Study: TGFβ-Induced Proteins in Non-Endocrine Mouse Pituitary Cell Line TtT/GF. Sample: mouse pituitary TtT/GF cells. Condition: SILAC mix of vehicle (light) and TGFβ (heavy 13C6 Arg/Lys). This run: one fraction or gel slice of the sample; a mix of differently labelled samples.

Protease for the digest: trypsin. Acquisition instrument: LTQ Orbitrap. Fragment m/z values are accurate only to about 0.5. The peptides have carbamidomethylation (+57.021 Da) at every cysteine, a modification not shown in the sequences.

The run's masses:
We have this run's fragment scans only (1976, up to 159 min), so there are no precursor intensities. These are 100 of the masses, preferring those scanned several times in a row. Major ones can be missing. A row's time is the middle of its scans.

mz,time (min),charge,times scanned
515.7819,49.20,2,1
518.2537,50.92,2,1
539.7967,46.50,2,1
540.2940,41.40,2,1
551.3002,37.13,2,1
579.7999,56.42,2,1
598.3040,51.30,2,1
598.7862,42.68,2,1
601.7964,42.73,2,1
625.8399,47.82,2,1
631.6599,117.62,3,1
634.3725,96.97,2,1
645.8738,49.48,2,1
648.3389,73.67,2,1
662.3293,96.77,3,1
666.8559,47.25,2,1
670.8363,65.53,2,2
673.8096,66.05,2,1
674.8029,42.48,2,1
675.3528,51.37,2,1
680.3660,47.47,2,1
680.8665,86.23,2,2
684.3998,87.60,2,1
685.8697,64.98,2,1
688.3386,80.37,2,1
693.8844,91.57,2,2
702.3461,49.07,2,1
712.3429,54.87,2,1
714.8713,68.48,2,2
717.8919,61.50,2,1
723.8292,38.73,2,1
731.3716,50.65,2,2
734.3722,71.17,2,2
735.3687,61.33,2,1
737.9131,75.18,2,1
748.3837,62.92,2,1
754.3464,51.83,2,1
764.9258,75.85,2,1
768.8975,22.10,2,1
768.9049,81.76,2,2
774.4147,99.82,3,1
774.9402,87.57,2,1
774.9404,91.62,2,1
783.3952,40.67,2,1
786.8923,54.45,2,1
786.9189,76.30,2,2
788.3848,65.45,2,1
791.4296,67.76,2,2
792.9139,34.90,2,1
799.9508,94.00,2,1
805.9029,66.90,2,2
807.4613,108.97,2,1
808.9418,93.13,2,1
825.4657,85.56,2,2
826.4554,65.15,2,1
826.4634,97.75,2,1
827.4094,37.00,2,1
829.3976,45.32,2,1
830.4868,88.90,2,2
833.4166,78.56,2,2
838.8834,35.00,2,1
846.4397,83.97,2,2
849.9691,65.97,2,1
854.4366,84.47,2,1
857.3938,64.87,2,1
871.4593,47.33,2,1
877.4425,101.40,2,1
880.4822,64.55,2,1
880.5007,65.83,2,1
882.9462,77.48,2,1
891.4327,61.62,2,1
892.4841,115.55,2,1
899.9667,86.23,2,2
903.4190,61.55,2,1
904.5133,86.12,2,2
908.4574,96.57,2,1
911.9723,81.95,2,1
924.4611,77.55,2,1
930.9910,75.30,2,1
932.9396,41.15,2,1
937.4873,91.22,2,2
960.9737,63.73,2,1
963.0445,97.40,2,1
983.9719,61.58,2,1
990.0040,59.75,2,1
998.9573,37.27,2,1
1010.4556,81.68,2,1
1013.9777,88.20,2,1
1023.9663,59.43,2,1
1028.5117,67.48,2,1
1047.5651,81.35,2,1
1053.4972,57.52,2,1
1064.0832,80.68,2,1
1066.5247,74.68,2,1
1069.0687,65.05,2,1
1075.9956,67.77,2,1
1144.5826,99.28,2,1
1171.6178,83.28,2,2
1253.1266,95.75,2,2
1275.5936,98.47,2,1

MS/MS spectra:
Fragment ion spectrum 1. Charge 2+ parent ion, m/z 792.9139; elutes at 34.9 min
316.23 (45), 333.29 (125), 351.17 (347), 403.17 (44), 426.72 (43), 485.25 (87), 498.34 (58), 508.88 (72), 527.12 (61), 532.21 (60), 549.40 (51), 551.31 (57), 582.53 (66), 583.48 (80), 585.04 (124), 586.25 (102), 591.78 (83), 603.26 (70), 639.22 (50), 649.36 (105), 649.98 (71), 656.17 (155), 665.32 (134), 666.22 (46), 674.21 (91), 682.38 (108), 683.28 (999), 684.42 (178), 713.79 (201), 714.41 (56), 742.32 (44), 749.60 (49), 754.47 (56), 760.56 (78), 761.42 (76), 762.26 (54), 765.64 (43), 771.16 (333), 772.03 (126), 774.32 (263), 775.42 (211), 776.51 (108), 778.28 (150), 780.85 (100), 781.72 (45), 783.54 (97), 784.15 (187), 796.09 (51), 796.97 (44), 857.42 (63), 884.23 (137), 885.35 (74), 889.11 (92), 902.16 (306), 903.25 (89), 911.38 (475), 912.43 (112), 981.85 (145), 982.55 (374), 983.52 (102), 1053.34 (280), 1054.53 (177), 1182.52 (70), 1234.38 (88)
Labelled peaks:
mz,ion
351.17,y3
403.17,b4
485.25,y4
527.12,y10^2+
532.21,b5
585.04,b6-H2O
591.78,y11^2+
603.26,b6
649.36,y12^2+
656.17,b7-H2O
665.32,y6-H2O
674.21,b7
683.28,y6
684.42,y6 isotope
713.79,y13^2+
771.16,b8-H2O
772.03,b8-H2O isotope
778.28,y7-H2O
884.23,b9-H2O
885.35,b9-H2O isotope
902.16,b9
903.25,b9 isotope
911.38,y8
912.43,y8 isotope
982.55,y9
983.52,y9 isotope
1053.34,y10
1054.53,y10 isotope
1182.52,y11
1234.38,b12
Sequence: SAEDEAADLPTK(+6)PTK(+6)
Confidence in the match: 99%

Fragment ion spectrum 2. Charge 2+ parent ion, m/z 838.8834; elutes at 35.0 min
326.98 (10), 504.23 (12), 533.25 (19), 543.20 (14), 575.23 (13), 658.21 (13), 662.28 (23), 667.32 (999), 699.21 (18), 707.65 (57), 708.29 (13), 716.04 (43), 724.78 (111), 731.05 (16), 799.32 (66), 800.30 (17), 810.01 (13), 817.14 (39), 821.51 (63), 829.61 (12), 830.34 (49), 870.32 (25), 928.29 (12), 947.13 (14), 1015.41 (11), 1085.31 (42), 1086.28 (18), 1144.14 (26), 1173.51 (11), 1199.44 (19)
Labelled peaks:
mz,ion
533.25,y4
662.28,y5
707.65,y12^2+
799.32,y6
800.30,y6 isotope
870.32,y7
1015.41,b9
1085.31,y9
1086.28,y9 isotope
Sequence: FDSELSQAHEETQR
Confidence in the match: 90%

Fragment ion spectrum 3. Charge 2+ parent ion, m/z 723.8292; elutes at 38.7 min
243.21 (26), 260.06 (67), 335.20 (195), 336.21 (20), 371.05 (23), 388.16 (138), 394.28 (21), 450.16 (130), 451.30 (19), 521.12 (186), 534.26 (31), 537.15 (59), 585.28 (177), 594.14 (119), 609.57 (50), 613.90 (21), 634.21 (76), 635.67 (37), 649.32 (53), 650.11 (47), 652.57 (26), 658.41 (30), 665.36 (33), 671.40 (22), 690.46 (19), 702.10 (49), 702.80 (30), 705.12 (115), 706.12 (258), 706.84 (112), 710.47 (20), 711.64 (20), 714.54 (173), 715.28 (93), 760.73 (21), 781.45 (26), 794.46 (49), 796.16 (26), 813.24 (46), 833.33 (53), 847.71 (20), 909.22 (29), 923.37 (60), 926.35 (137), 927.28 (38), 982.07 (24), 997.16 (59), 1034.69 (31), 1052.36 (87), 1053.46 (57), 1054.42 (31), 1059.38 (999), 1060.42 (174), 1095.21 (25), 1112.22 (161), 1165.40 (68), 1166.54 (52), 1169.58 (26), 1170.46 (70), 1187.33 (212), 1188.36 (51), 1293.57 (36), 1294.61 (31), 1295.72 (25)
Labelled peaks:
mz,ion
260.06,b2
335.20,y2
371.05,b3-NH3
388.16,b3
450.16,y3
451.30,y3 isotope
521.12,y4
585.28,y10-H2O^2+
594.14,y10^2+
634.21,y5
658.41,y11^2+
705.12,y6
714.54,precursor-H2O^2+
796.16,b7-NH3
813.24,b7
833.33,y7
909.22,b8-NH3
926.35,b8
927.28,b8 isotope
1059.38,y9
1060.42,y9 isotope
1112.22,b10
1169.58,y10-H2O
1170.46,y10-NH3
1187.33,y10
1188.36,y10 isotope
Sequence: MQQPEQALADCR
Confidence in the match: 99%

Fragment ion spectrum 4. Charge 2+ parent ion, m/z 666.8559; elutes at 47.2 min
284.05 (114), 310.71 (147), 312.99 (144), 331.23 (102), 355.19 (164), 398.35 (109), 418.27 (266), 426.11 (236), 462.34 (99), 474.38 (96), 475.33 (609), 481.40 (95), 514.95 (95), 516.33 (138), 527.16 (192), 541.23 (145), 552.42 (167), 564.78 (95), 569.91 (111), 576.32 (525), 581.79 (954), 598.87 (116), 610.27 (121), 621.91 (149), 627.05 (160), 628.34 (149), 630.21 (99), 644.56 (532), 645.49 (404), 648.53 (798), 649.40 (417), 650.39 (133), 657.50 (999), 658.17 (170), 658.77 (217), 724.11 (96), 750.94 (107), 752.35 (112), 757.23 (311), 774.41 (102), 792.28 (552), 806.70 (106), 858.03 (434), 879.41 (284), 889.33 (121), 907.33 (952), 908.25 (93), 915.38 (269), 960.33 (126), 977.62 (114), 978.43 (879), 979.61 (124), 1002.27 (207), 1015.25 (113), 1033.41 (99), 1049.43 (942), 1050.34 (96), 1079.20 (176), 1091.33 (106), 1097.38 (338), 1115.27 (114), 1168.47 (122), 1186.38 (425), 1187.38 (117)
Labelled peaks:
mz,ion
284.05,b3
331.23,y3
355.19,b4
418.27,y4
426.11,b5
475.33,y5
541.23,b6
576.32,y6
581.79,y12^2+
657.50,precursor-H2O^2+
757.23,b8
792.28,y8
889.33,y9-H2O
907.33,y9
908.25,y9 isotope
915.38,b10
960.33,y10-H2O
978.43,y10
979.61,y10 isotope
1002.27,b11
1049.43,y11
1050.34,y11 isotope
1097.38,b12-H2O
1115.27,b12
1168.47,b13-H2O
1186.38,b13
1187.38,b13 isotope
Sequence: GILAADESTGSIAK
Confidence in the match: 98%

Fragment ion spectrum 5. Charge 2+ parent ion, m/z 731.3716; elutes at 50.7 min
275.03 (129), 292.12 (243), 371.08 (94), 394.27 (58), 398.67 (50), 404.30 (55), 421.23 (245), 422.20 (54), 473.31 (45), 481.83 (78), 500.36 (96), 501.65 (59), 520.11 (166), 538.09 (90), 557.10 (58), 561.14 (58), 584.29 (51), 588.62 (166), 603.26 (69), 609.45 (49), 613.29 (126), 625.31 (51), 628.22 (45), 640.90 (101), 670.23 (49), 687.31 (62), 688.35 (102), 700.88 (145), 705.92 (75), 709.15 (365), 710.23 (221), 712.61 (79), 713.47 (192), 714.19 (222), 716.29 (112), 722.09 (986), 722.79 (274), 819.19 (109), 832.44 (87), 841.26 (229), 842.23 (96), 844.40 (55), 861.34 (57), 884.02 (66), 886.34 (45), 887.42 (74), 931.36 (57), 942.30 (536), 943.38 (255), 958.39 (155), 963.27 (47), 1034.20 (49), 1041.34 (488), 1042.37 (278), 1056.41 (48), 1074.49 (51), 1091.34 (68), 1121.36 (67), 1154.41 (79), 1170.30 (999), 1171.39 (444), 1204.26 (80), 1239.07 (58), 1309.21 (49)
Labelled peaks:
mz,ion
275.03,b2-NH3
292.12,b2
371.08,y3
421.23,b3 or y7^2+
500.36,y4
520.11,b4
603.26,b5-H2O
613.29,y5
640.90,y11-H2O^2+
722.09,precursor-H2O^2+
841.26,y7
842.23,y7 isotope
942.30,y8
943.38,y8 isotope
1041.34,y9
1042.37,y9 isotope
1074.49,b9-NH3
1091.34,b9
1170.30,y10
1171.39,y10 isotope
Sequence: YQEVTNNLEFAK(+6)
Confidence in the match: 99%

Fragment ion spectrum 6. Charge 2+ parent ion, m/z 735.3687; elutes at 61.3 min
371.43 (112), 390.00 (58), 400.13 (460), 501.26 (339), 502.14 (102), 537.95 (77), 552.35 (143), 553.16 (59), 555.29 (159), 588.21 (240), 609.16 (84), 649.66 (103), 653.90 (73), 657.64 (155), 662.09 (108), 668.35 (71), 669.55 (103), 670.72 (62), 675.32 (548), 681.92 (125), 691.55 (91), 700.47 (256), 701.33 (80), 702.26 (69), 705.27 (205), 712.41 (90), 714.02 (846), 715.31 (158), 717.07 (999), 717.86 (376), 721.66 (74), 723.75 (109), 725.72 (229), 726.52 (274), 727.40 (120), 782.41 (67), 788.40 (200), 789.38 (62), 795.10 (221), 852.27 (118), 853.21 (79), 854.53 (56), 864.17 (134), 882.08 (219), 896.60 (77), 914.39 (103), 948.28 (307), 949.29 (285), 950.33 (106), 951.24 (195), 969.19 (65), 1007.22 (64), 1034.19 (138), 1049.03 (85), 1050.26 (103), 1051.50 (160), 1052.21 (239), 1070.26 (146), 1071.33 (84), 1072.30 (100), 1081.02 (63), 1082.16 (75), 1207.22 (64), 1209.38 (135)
Labelled peaks:
mz,ion
390.00,b3
400.13,y3
501.26,y4
502.14,y4 isotope
588.21,y5
675.32,y6
726.52,precursor-H2O^2+
788.40,y7
789.38,y7 isotope
795.10,b6
951.24,y8 or b8-H2O
969.19,b8
1070.26,b9
1071.33,b9 isotope
1209.38,y10
Sequence: FLEEYLSSTPQR
Confidence in the match: 99%

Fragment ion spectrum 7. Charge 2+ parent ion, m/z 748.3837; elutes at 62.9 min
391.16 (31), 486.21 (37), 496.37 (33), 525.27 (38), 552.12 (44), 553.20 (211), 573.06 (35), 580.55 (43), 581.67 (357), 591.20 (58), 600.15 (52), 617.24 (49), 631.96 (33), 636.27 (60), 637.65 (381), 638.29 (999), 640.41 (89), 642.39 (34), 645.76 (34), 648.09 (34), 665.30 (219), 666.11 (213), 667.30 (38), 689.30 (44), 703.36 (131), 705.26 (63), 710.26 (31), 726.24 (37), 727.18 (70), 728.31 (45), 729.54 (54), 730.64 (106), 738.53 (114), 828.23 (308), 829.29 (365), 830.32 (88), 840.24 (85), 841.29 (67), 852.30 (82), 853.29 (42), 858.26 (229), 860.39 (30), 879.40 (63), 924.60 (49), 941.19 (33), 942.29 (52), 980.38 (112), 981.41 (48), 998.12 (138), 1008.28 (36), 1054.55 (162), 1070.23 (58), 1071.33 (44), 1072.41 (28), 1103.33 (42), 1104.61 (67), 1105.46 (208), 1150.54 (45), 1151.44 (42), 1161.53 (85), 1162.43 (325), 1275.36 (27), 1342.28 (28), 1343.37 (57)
Labelled peaks:
mz,ion
391.16,b4
553.20,y9^2+
581.67,y10^2+
617.24,b6
638.29,y5
727.18,b7-H2O
840.24,b8-H2O
858.26,b8
879.40,y7
1008.28,y8
1105.46,y9
1162.43,y10
1343.37,b12
Sequence: GYLGPEQLPDCLK(+6)
Confidence in the match: 99%

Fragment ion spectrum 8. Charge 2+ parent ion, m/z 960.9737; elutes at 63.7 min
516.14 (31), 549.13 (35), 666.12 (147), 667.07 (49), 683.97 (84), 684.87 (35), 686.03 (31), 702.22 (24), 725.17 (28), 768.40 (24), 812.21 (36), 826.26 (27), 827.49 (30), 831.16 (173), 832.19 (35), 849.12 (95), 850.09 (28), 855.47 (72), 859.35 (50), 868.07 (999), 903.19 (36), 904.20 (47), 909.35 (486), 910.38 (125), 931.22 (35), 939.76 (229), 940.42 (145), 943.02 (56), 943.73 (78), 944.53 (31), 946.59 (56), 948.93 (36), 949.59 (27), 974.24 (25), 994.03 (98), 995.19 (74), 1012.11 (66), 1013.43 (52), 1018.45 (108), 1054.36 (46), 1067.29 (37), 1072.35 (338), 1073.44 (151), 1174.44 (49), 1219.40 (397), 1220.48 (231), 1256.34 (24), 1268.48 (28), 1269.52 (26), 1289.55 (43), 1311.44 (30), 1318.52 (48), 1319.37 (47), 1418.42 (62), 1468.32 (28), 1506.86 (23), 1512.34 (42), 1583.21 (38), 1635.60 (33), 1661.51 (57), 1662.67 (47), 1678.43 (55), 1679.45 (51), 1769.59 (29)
Labelled peaks:
mz,ion
702.22,b7
725.17,y7
812.21,y8
831.16,b8-H2O
849.12,b8
850.09,b8 isotope
868.07,y16^2+
909.35,y9
910.38,y9 isotope
1054.36,y10-H2O
1072.35,y10
1073.44,y10 isotope
1219.40,y11
1220.48,y11 isotope
1311.44,b12
1318.52,y12
1319.37,y12 isotope
Sequence: SVPMSTVFYPSDGVATEK(+6)
Confidence in the match: 99%

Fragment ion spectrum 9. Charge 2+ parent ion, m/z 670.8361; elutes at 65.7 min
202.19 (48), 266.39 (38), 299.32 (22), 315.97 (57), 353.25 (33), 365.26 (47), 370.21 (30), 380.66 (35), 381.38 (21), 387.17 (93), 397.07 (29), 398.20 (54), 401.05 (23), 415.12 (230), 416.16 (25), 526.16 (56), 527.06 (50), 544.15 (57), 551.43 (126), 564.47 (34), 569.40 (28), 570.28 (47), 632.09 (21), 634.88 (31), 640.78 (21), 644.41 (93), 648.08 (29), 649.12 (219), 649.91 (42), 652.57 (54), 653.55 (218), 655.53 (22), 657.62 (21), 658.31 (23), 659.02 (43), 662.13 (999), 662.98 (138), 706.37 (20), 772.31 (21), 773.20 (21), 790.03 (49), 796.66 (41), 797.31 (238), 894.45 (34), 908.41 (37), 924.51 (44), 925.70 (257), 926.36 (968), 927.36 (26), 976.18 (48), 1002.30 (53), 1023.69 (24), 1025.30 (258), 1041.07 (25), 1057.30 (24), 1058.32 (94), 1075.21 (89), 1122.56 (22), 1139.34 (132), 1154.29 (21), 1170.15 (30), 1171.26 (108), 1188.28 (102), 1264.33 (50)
Labelled peaks:
mz,ion
315.97,b3
365.26,y3
387.17,a4
397.07,b4-H2O
398.20,b4-NH3
415.12,b4
416.16,b4 isotope
526.16,b5-H2O
544.15,b5
551.43,y4
570.28,y9^2+
649.12,y5-NH3
662.13,precursor-H2O^2+
772.31,b7-H2O
773.20,b7-NH3
790.03,b7
797.31,y6
908.41,y7-H2O
926.36,y7
927.36,y7 isotope
976.18,b8
1025.30,y8
1057.30,b9-H2O
1058.32,b9-NH3
1075.21,b9
1139.34,y9
1171.26,b10-NH3
1188.28,b10
Sequence: SNNVEMDWVLK(+6)
Confidence in the match: 99%

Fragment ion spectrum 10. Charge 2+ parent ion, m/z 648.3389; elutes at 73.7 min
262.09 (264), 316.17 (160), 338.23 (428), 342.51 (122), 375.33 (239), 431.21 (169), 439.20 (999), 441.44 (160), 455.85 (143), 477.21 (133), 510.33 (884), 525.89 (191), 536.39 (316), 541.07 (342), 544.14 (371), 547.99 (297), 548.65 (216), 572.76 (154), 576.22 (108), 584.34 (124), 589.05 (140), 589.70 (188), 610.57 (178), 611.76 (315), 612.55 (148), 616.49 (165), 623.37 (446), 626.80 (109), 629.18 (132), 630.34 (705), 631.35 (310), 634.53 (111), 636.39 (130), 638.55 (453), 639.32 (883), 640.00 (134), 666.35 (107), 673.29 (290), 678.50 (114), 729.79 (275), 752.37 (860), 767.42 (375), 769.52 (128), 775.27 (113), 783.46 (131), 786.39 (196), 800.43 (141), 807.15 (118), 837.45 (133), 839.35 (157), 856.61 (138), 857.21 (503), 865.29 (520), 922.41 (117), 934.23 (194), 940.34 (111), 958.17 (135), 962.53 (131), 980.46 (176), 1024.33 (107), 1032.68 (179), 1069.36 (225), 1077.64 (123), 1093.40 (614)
Labelled peaks:
mz,ion
316.17,b3
338.23,y2
431.21,b4
439.20,y3
510.33,y4
544.14,b5
623.37,y5
639.32,precursor-H2O^2+
673.29,b6
752.37,y6
786.39,b7
839.35,b8-H2O
857.21,b8
865.29,y7
980.46,y8
1093.40,y9
Sequence: MALDIEIATYR
Confidence in the match: 99%

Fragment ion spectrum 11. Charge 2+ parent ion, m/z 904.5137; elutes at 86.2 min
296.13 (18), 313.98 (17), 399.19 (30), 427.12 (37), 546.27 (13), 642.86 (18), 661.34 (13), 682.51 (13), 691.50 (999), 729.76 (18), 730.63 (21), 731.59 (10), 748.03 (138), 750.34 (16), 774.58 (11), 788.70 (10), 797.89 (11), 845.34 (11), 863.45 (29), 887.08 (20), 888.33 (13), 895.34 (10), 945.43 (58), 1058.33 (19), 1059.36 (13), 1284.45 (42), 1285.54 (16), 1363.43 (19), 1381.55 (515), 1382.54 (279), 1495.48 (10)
Labelled peaks:
mz,ion
399.19,a4
427.12,b4
546.27,y5
691.50,y13^2+
748.03,y14^2+
863.45,b8
945.43,y9
1284.45,y12
1285.54,y12 isotope
1381.55,y13
1382.54,y13 isotope
Sequence: LTVLPPELGNLDLTGQK
Confidence in the match: 99%

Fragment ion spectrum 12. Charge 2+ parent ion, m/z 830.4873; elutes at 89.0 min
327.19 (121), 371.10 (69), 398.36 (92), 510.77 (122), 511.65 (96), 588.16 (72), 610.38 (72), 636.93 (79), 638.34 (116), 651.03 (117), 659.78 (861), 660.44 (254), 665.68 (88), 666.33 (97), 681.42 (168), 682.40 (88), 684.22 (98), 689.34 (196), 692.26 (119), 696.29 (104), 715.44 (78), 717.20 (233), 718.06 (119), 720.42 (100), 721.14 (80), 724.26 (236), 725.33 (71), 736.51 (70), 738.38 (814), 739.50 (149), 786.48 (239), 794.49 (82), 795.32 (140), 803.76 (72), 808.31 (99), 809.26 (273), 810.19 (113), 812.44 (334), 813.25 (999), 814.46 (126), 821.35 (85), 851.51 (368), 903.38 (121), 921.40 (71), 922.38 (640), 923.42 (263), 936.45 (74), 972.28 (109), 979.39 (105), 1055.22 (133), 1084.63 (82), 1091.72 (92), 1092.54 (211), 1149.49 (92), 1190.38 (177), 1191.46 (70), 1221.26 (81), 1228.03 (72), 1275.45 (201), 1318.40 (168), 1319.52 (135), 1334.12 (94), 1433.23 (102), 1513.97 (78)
Labelled peaks:
mz,ion
327.19,y3
398.36,y4
610.38,y6
659.78,y14^2+
681.42,y7
682.40,y7 isotope
720.42,b7-H2O or y8-H2O
738.38,y8 or b7
809.26,b8
810.19,b8 isotope
821.35,precursor-H2O^2+
851.51,y9
922.38,y10
923.42,y10 isotope
979.39,b10
1092.54,y12
1149.49,b12
Sequence: ILDPEGLALGAVIASSK(+6)
Confidence in the match: 99%

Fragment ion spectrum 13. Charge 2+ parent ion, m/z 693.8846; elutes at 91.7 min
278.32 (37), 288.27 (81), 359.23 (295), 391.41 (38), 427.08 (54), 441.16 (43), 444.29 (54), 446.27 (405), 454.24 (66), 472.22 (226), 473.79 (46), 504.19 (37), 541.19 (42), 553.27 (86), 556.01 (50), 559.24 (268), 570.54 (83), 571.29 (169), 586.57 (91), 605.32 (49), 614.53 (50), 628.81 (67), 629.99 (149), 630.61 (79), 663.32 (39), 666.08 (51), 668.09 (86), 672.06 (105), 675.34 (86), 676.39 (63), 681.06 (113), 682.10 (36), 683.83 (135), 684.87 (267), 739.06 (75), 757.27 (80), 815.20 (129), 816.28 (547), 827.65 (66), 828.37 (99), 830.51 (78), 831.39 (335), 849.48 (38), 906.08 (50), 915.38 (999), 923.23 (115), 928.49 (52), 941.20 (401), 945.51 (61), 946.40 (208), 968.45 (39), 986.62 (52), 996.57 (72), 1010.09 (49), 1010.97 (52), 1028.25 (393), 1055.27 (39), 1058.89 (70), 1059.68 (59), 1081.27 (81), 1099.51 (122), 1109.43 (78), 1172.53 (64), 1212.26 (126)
Labelled peaks:
mz,ion
288.27,y2
359.23,y3 or b4
446.27,y4
454.24,b5-H2O
472.22,b5
553.27,b6-H2O
559.24,y5
571.29,b6
629.99,y6
668.09,b7-H2O
684.87,precursor-H2O^2+
757.27,b8
816.28,y8
828.37,b9
915.38,y9
923.23,b10-H2O
941.20,b10
1028.25,y10 or b11
1099.51,y11 or b12
Sequence: TGEAIVDAALSALR
Confidence in the match: 99%

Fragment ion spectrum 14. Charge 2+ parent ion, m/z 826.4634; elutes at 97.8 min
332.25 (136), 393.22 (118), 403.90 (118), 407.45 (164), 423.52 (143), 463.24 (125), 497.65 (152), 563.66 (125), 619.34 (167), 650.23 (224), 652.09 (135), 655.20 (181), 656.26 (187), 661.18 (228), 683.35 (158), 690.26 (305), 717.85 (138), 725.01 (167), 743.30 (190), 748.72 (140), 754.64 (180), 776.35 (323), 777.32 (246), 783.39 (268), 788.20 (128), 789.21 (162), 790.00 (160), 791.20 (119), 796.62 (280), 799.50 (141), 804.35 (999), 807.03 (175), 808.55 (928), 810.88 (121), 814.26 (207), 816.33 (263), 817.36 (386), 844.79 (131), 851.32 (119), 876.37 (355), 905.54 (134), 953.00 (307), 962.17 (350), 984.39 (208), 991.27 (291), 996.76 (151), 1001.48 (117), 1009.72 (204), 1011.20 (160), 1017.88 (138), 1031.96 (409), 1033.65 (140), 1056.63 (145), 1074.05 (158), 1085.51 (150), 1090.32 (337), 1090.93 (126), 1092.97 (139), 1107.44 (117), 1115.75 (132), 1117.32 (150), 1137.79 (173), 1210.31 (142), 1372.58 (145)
Labelled peaks:
mz,ion
393.22,y3
463.24,b4
661.18,b6
690.26,y6
776.35,b7
817.36,precursor-H2O^2+
876.37,y7
962.17,b8
991.27,y8
1090.32,y9
1372.58,b12
Sequence: AYDLVVDWPVTLVR(+6)
Confidence in the match: 99%

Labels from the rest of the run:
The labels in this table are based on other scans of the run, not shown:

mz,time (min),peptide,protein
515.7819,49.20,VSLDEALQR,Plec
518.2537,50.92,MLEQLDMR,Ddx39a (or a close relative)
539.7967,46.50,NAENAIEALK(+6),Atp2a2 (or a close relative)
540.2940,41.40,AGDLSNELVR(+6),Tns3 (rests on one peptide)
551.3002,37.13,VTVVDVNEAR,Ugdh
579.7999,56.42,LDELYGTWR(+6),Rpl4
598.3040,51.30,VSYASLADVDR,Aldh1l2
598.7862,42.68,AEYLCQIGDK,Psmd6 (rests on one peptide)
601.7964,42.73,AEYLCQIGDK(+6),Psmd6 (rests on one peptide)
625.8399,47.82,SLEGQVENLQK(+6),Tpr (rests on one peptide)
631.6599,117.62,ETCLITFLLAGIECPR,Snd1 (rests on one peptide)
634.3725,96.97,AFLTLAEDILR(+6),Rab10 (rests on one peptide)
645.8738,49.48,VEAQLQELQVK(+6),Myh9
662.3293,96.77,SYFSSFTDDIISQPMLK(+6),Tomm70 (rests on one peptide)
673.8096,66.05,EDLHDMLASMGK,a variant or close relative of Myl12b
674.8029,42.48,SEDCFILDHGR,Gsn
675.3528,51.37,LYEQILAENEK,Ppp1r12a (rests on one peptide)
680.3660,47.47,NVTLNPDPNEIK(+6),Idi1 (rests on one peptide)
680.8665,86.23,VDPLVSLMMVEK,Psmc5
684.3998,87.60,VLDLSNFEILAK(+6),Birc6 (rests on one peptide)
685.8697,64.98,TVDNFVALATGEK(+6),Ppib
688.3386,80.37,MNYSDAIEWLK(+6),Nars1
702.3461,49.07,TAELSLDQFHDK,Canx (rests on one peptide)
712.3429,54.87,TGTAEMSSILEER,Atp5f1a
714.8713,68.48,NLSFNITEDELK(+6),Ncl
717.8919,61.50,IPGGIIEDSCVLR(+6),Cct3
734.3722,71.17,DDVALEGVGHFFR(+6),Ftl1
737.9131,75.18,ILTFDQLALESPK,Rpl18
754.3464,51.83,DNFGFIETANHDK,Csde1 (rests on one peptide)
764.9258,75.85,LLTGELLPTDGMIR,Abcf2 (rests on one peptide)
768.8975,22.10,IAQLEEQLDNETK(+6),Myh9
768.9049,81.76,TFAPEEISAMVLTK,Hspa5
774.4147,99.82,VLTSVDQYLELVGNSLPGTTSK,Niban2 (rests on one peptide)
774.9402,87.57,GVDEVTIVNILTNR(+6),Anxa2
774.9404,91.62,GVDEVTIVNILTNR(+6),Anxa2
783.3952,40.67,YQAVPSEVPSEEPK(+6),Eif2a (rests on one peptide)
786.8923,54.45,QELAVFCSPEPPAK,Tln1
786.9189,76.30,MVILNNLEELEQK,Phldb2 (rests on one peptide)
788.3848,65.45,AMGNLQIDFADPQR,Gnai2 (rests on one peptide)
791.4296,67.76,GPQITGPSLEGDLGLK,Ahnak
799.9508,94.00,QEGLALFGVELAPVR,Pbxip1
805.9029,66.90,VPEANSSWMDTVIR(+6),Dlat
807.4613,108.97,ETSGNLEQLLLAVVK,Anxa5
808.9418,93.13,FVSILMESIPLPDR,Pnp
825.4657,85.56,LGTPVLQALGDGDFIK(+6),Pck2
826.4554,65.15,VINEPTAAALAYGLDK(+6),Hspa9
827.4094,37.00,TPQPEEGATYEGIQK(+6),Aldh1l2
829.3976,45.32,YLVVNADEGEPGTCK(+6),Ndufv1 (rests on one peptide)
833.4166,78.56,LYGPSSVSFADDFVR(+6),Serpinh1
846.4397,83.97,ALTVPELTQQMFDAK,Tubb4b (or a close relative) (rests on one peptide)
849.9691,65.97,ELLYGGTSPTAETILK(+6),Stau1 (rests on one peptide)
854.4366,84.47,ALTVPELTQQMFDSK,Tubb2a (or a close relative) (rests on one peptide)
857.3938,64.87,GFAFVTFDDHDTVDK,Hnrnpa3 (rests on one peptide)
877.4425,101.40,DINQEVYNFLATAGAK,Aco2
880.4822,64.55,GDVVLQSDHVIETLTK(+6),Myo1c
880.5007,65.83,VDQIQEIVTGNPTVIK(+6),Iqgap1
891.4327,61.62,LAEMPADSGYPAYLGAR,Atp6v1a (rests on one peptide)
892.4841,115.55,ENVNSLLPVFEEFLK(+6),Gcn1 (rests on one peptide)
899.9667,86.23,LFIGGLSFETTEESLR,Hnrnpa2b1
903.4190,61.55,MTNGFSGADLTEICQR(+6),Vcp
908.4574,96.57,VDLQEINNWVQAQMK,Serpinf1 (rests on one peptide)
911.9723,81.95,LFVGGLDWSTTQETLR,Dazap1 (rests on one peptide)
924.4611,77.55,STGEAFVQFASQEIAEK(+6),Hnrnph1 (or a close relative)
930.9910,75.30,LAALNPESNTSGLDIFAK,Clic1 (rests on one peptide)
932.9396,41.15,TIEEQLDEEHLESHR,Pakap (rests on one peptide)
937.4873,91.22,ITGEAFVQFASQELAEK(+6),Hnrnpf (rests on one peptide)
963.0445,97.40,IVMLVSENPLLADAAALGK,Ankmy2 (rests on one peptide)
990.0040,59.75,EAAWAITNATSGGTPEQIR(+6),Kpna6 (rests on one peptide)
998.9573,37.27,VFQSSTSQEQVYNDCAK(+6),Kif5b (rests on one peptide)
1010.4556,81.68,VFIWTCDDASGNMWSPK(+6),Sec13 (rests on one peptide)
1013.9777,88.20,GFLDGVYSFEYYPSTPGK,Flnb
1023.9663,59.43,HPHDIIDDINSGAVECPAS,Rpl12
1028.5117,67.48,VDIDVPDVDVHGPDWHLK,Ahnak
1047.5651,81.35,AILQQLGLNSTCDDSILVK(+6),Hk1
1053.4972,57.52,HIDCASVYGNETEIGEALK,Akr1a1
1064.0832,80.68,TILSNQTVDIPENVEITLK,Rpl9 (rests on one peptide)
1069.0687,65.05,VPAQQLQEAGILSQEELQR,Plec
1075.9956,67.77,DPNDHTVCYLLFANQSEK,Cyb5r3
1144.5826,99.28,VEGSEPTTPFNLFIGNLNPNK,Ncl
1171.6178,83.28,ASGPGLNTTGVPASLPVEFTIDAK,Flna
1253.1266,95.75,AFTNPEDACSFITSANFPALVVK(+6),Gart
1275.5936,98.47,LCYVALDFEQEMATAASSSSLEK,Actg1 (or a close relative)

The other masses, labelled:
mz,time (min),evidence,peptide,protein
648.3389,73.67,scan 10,MALDIEIATYR,Vim (or a close relative)
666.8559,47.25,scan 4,GILAADESTGSIAK,Aldoa
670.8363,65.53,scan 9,SNNVEMDWVLK(+6),Hnrnph1
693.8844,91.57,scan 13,TGEAIVDAALSALR,Pdia6
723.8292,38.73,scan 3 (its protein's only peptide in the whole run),MQQPEQALADCR,Stub1 (rests on one peptide)
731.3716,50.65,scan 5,YQEVTNNLEFAK(+6),Caprin1
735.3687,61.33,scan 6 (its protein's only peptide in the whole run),FLEEYLSSTPQR,Dad1 (rests on one peptide)
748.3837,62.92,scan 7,GYLGPEQLPDCLK(+6),Mdh2
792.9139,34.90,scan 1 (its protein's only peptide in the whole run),SAEDEAADLPTK(+6)PTK(+6),Pcnp (rests on one peptide)
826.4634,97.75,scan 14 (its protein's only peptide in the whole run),AYDLVVDWPVTLVR(+6),Ndufb10 (rests on one peptide)
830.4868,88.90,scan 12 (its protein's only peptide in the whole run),ILDPEGLALGAVIASSK(+6),Ftsj3 (rests on one peptide)
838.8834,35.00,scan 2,FDSELSQAHEETQR,Myo18a
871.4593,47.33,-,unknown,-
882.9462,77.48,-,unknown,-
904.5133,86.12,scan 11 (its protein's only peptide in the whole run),LTVLPPELGNLDLTGQK,Rsu1 (rests on one peptide)
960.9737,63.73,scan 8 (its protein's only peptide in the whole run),SVPMSTVFYPSDGVATEK(+6),Tkt (rests on one peptide)
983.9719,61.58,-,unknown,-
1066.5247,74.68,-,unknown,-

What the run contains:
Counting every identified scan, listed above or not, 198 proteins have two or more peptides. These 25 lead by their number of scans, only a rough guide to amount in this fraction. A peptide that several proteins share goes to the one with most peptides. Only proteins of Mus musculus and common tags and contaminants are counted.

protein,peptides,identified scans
"Vimentin (Vim, P20152)",9,59
"Plectin (Plec, Q9QXS1)",16,28
"Nestin (Nes, Q6P5H2)",13,25
"Myosin-9 (Myh9, Q8VDD5)",10,23
"Filamin-A (Flna, Q8BTM8)",10,19
"AHNAK nucleoprotein (Ahnak, E9Q616)",11,18
"Fructose-bisphosphate aldolase A (Aldoa, P05064)",6,17
"Pyruvate kinase PKM (Pkm, P52480)",9,16
"Actin, cytoplasmic 2 (Actg1, P63260) (or a close relative)",3,16
"Alpha-enolase (Eno1, P17182)",2,15
"Talin-1 (Tln1, P26039)",8,13
"Ras GTPase-activating-like protein IQGAP1 (Iqgap1, Q9JKF1)",6,13
"Transitional endoplasmic reticulum ATPase (Vcp, Q01853)",6,13
"Alpha-actinin-4 (Actn4, P57780)",5,13
"Fibronectin (Fn1, P11276)",7,12
"Heterogeneous nuclear ribonucleoprotein H (Hnrnph1, O35737)",4,12
"60 kDa heat shock protein, mitochondrial (Hspd1, P63038)",4,12
"Spectrin beta chain, non-erythrocytic 1 (Sptbn1, Q62261)",9,11
"Filamin-B (Flnb, Q80X90)",8,11
"Aconitate hydratase, mitochondrial (Aco2, Q99KI0)",5,11
"Serpin H1 (Serpinh1, P19324)",4,11
"Annexin A5 (Anxa5, P48036)",2,11
"Heat shock protein HSP 90-alpha (Hsp90aa1, P07901)",4,10
"Annexin A2 (Anxa2, P07356)",2,9
"Mitochondrial 10-formyltetrahydrofolate dehydrogenase (Aldh1l2, Q8K009)",5,8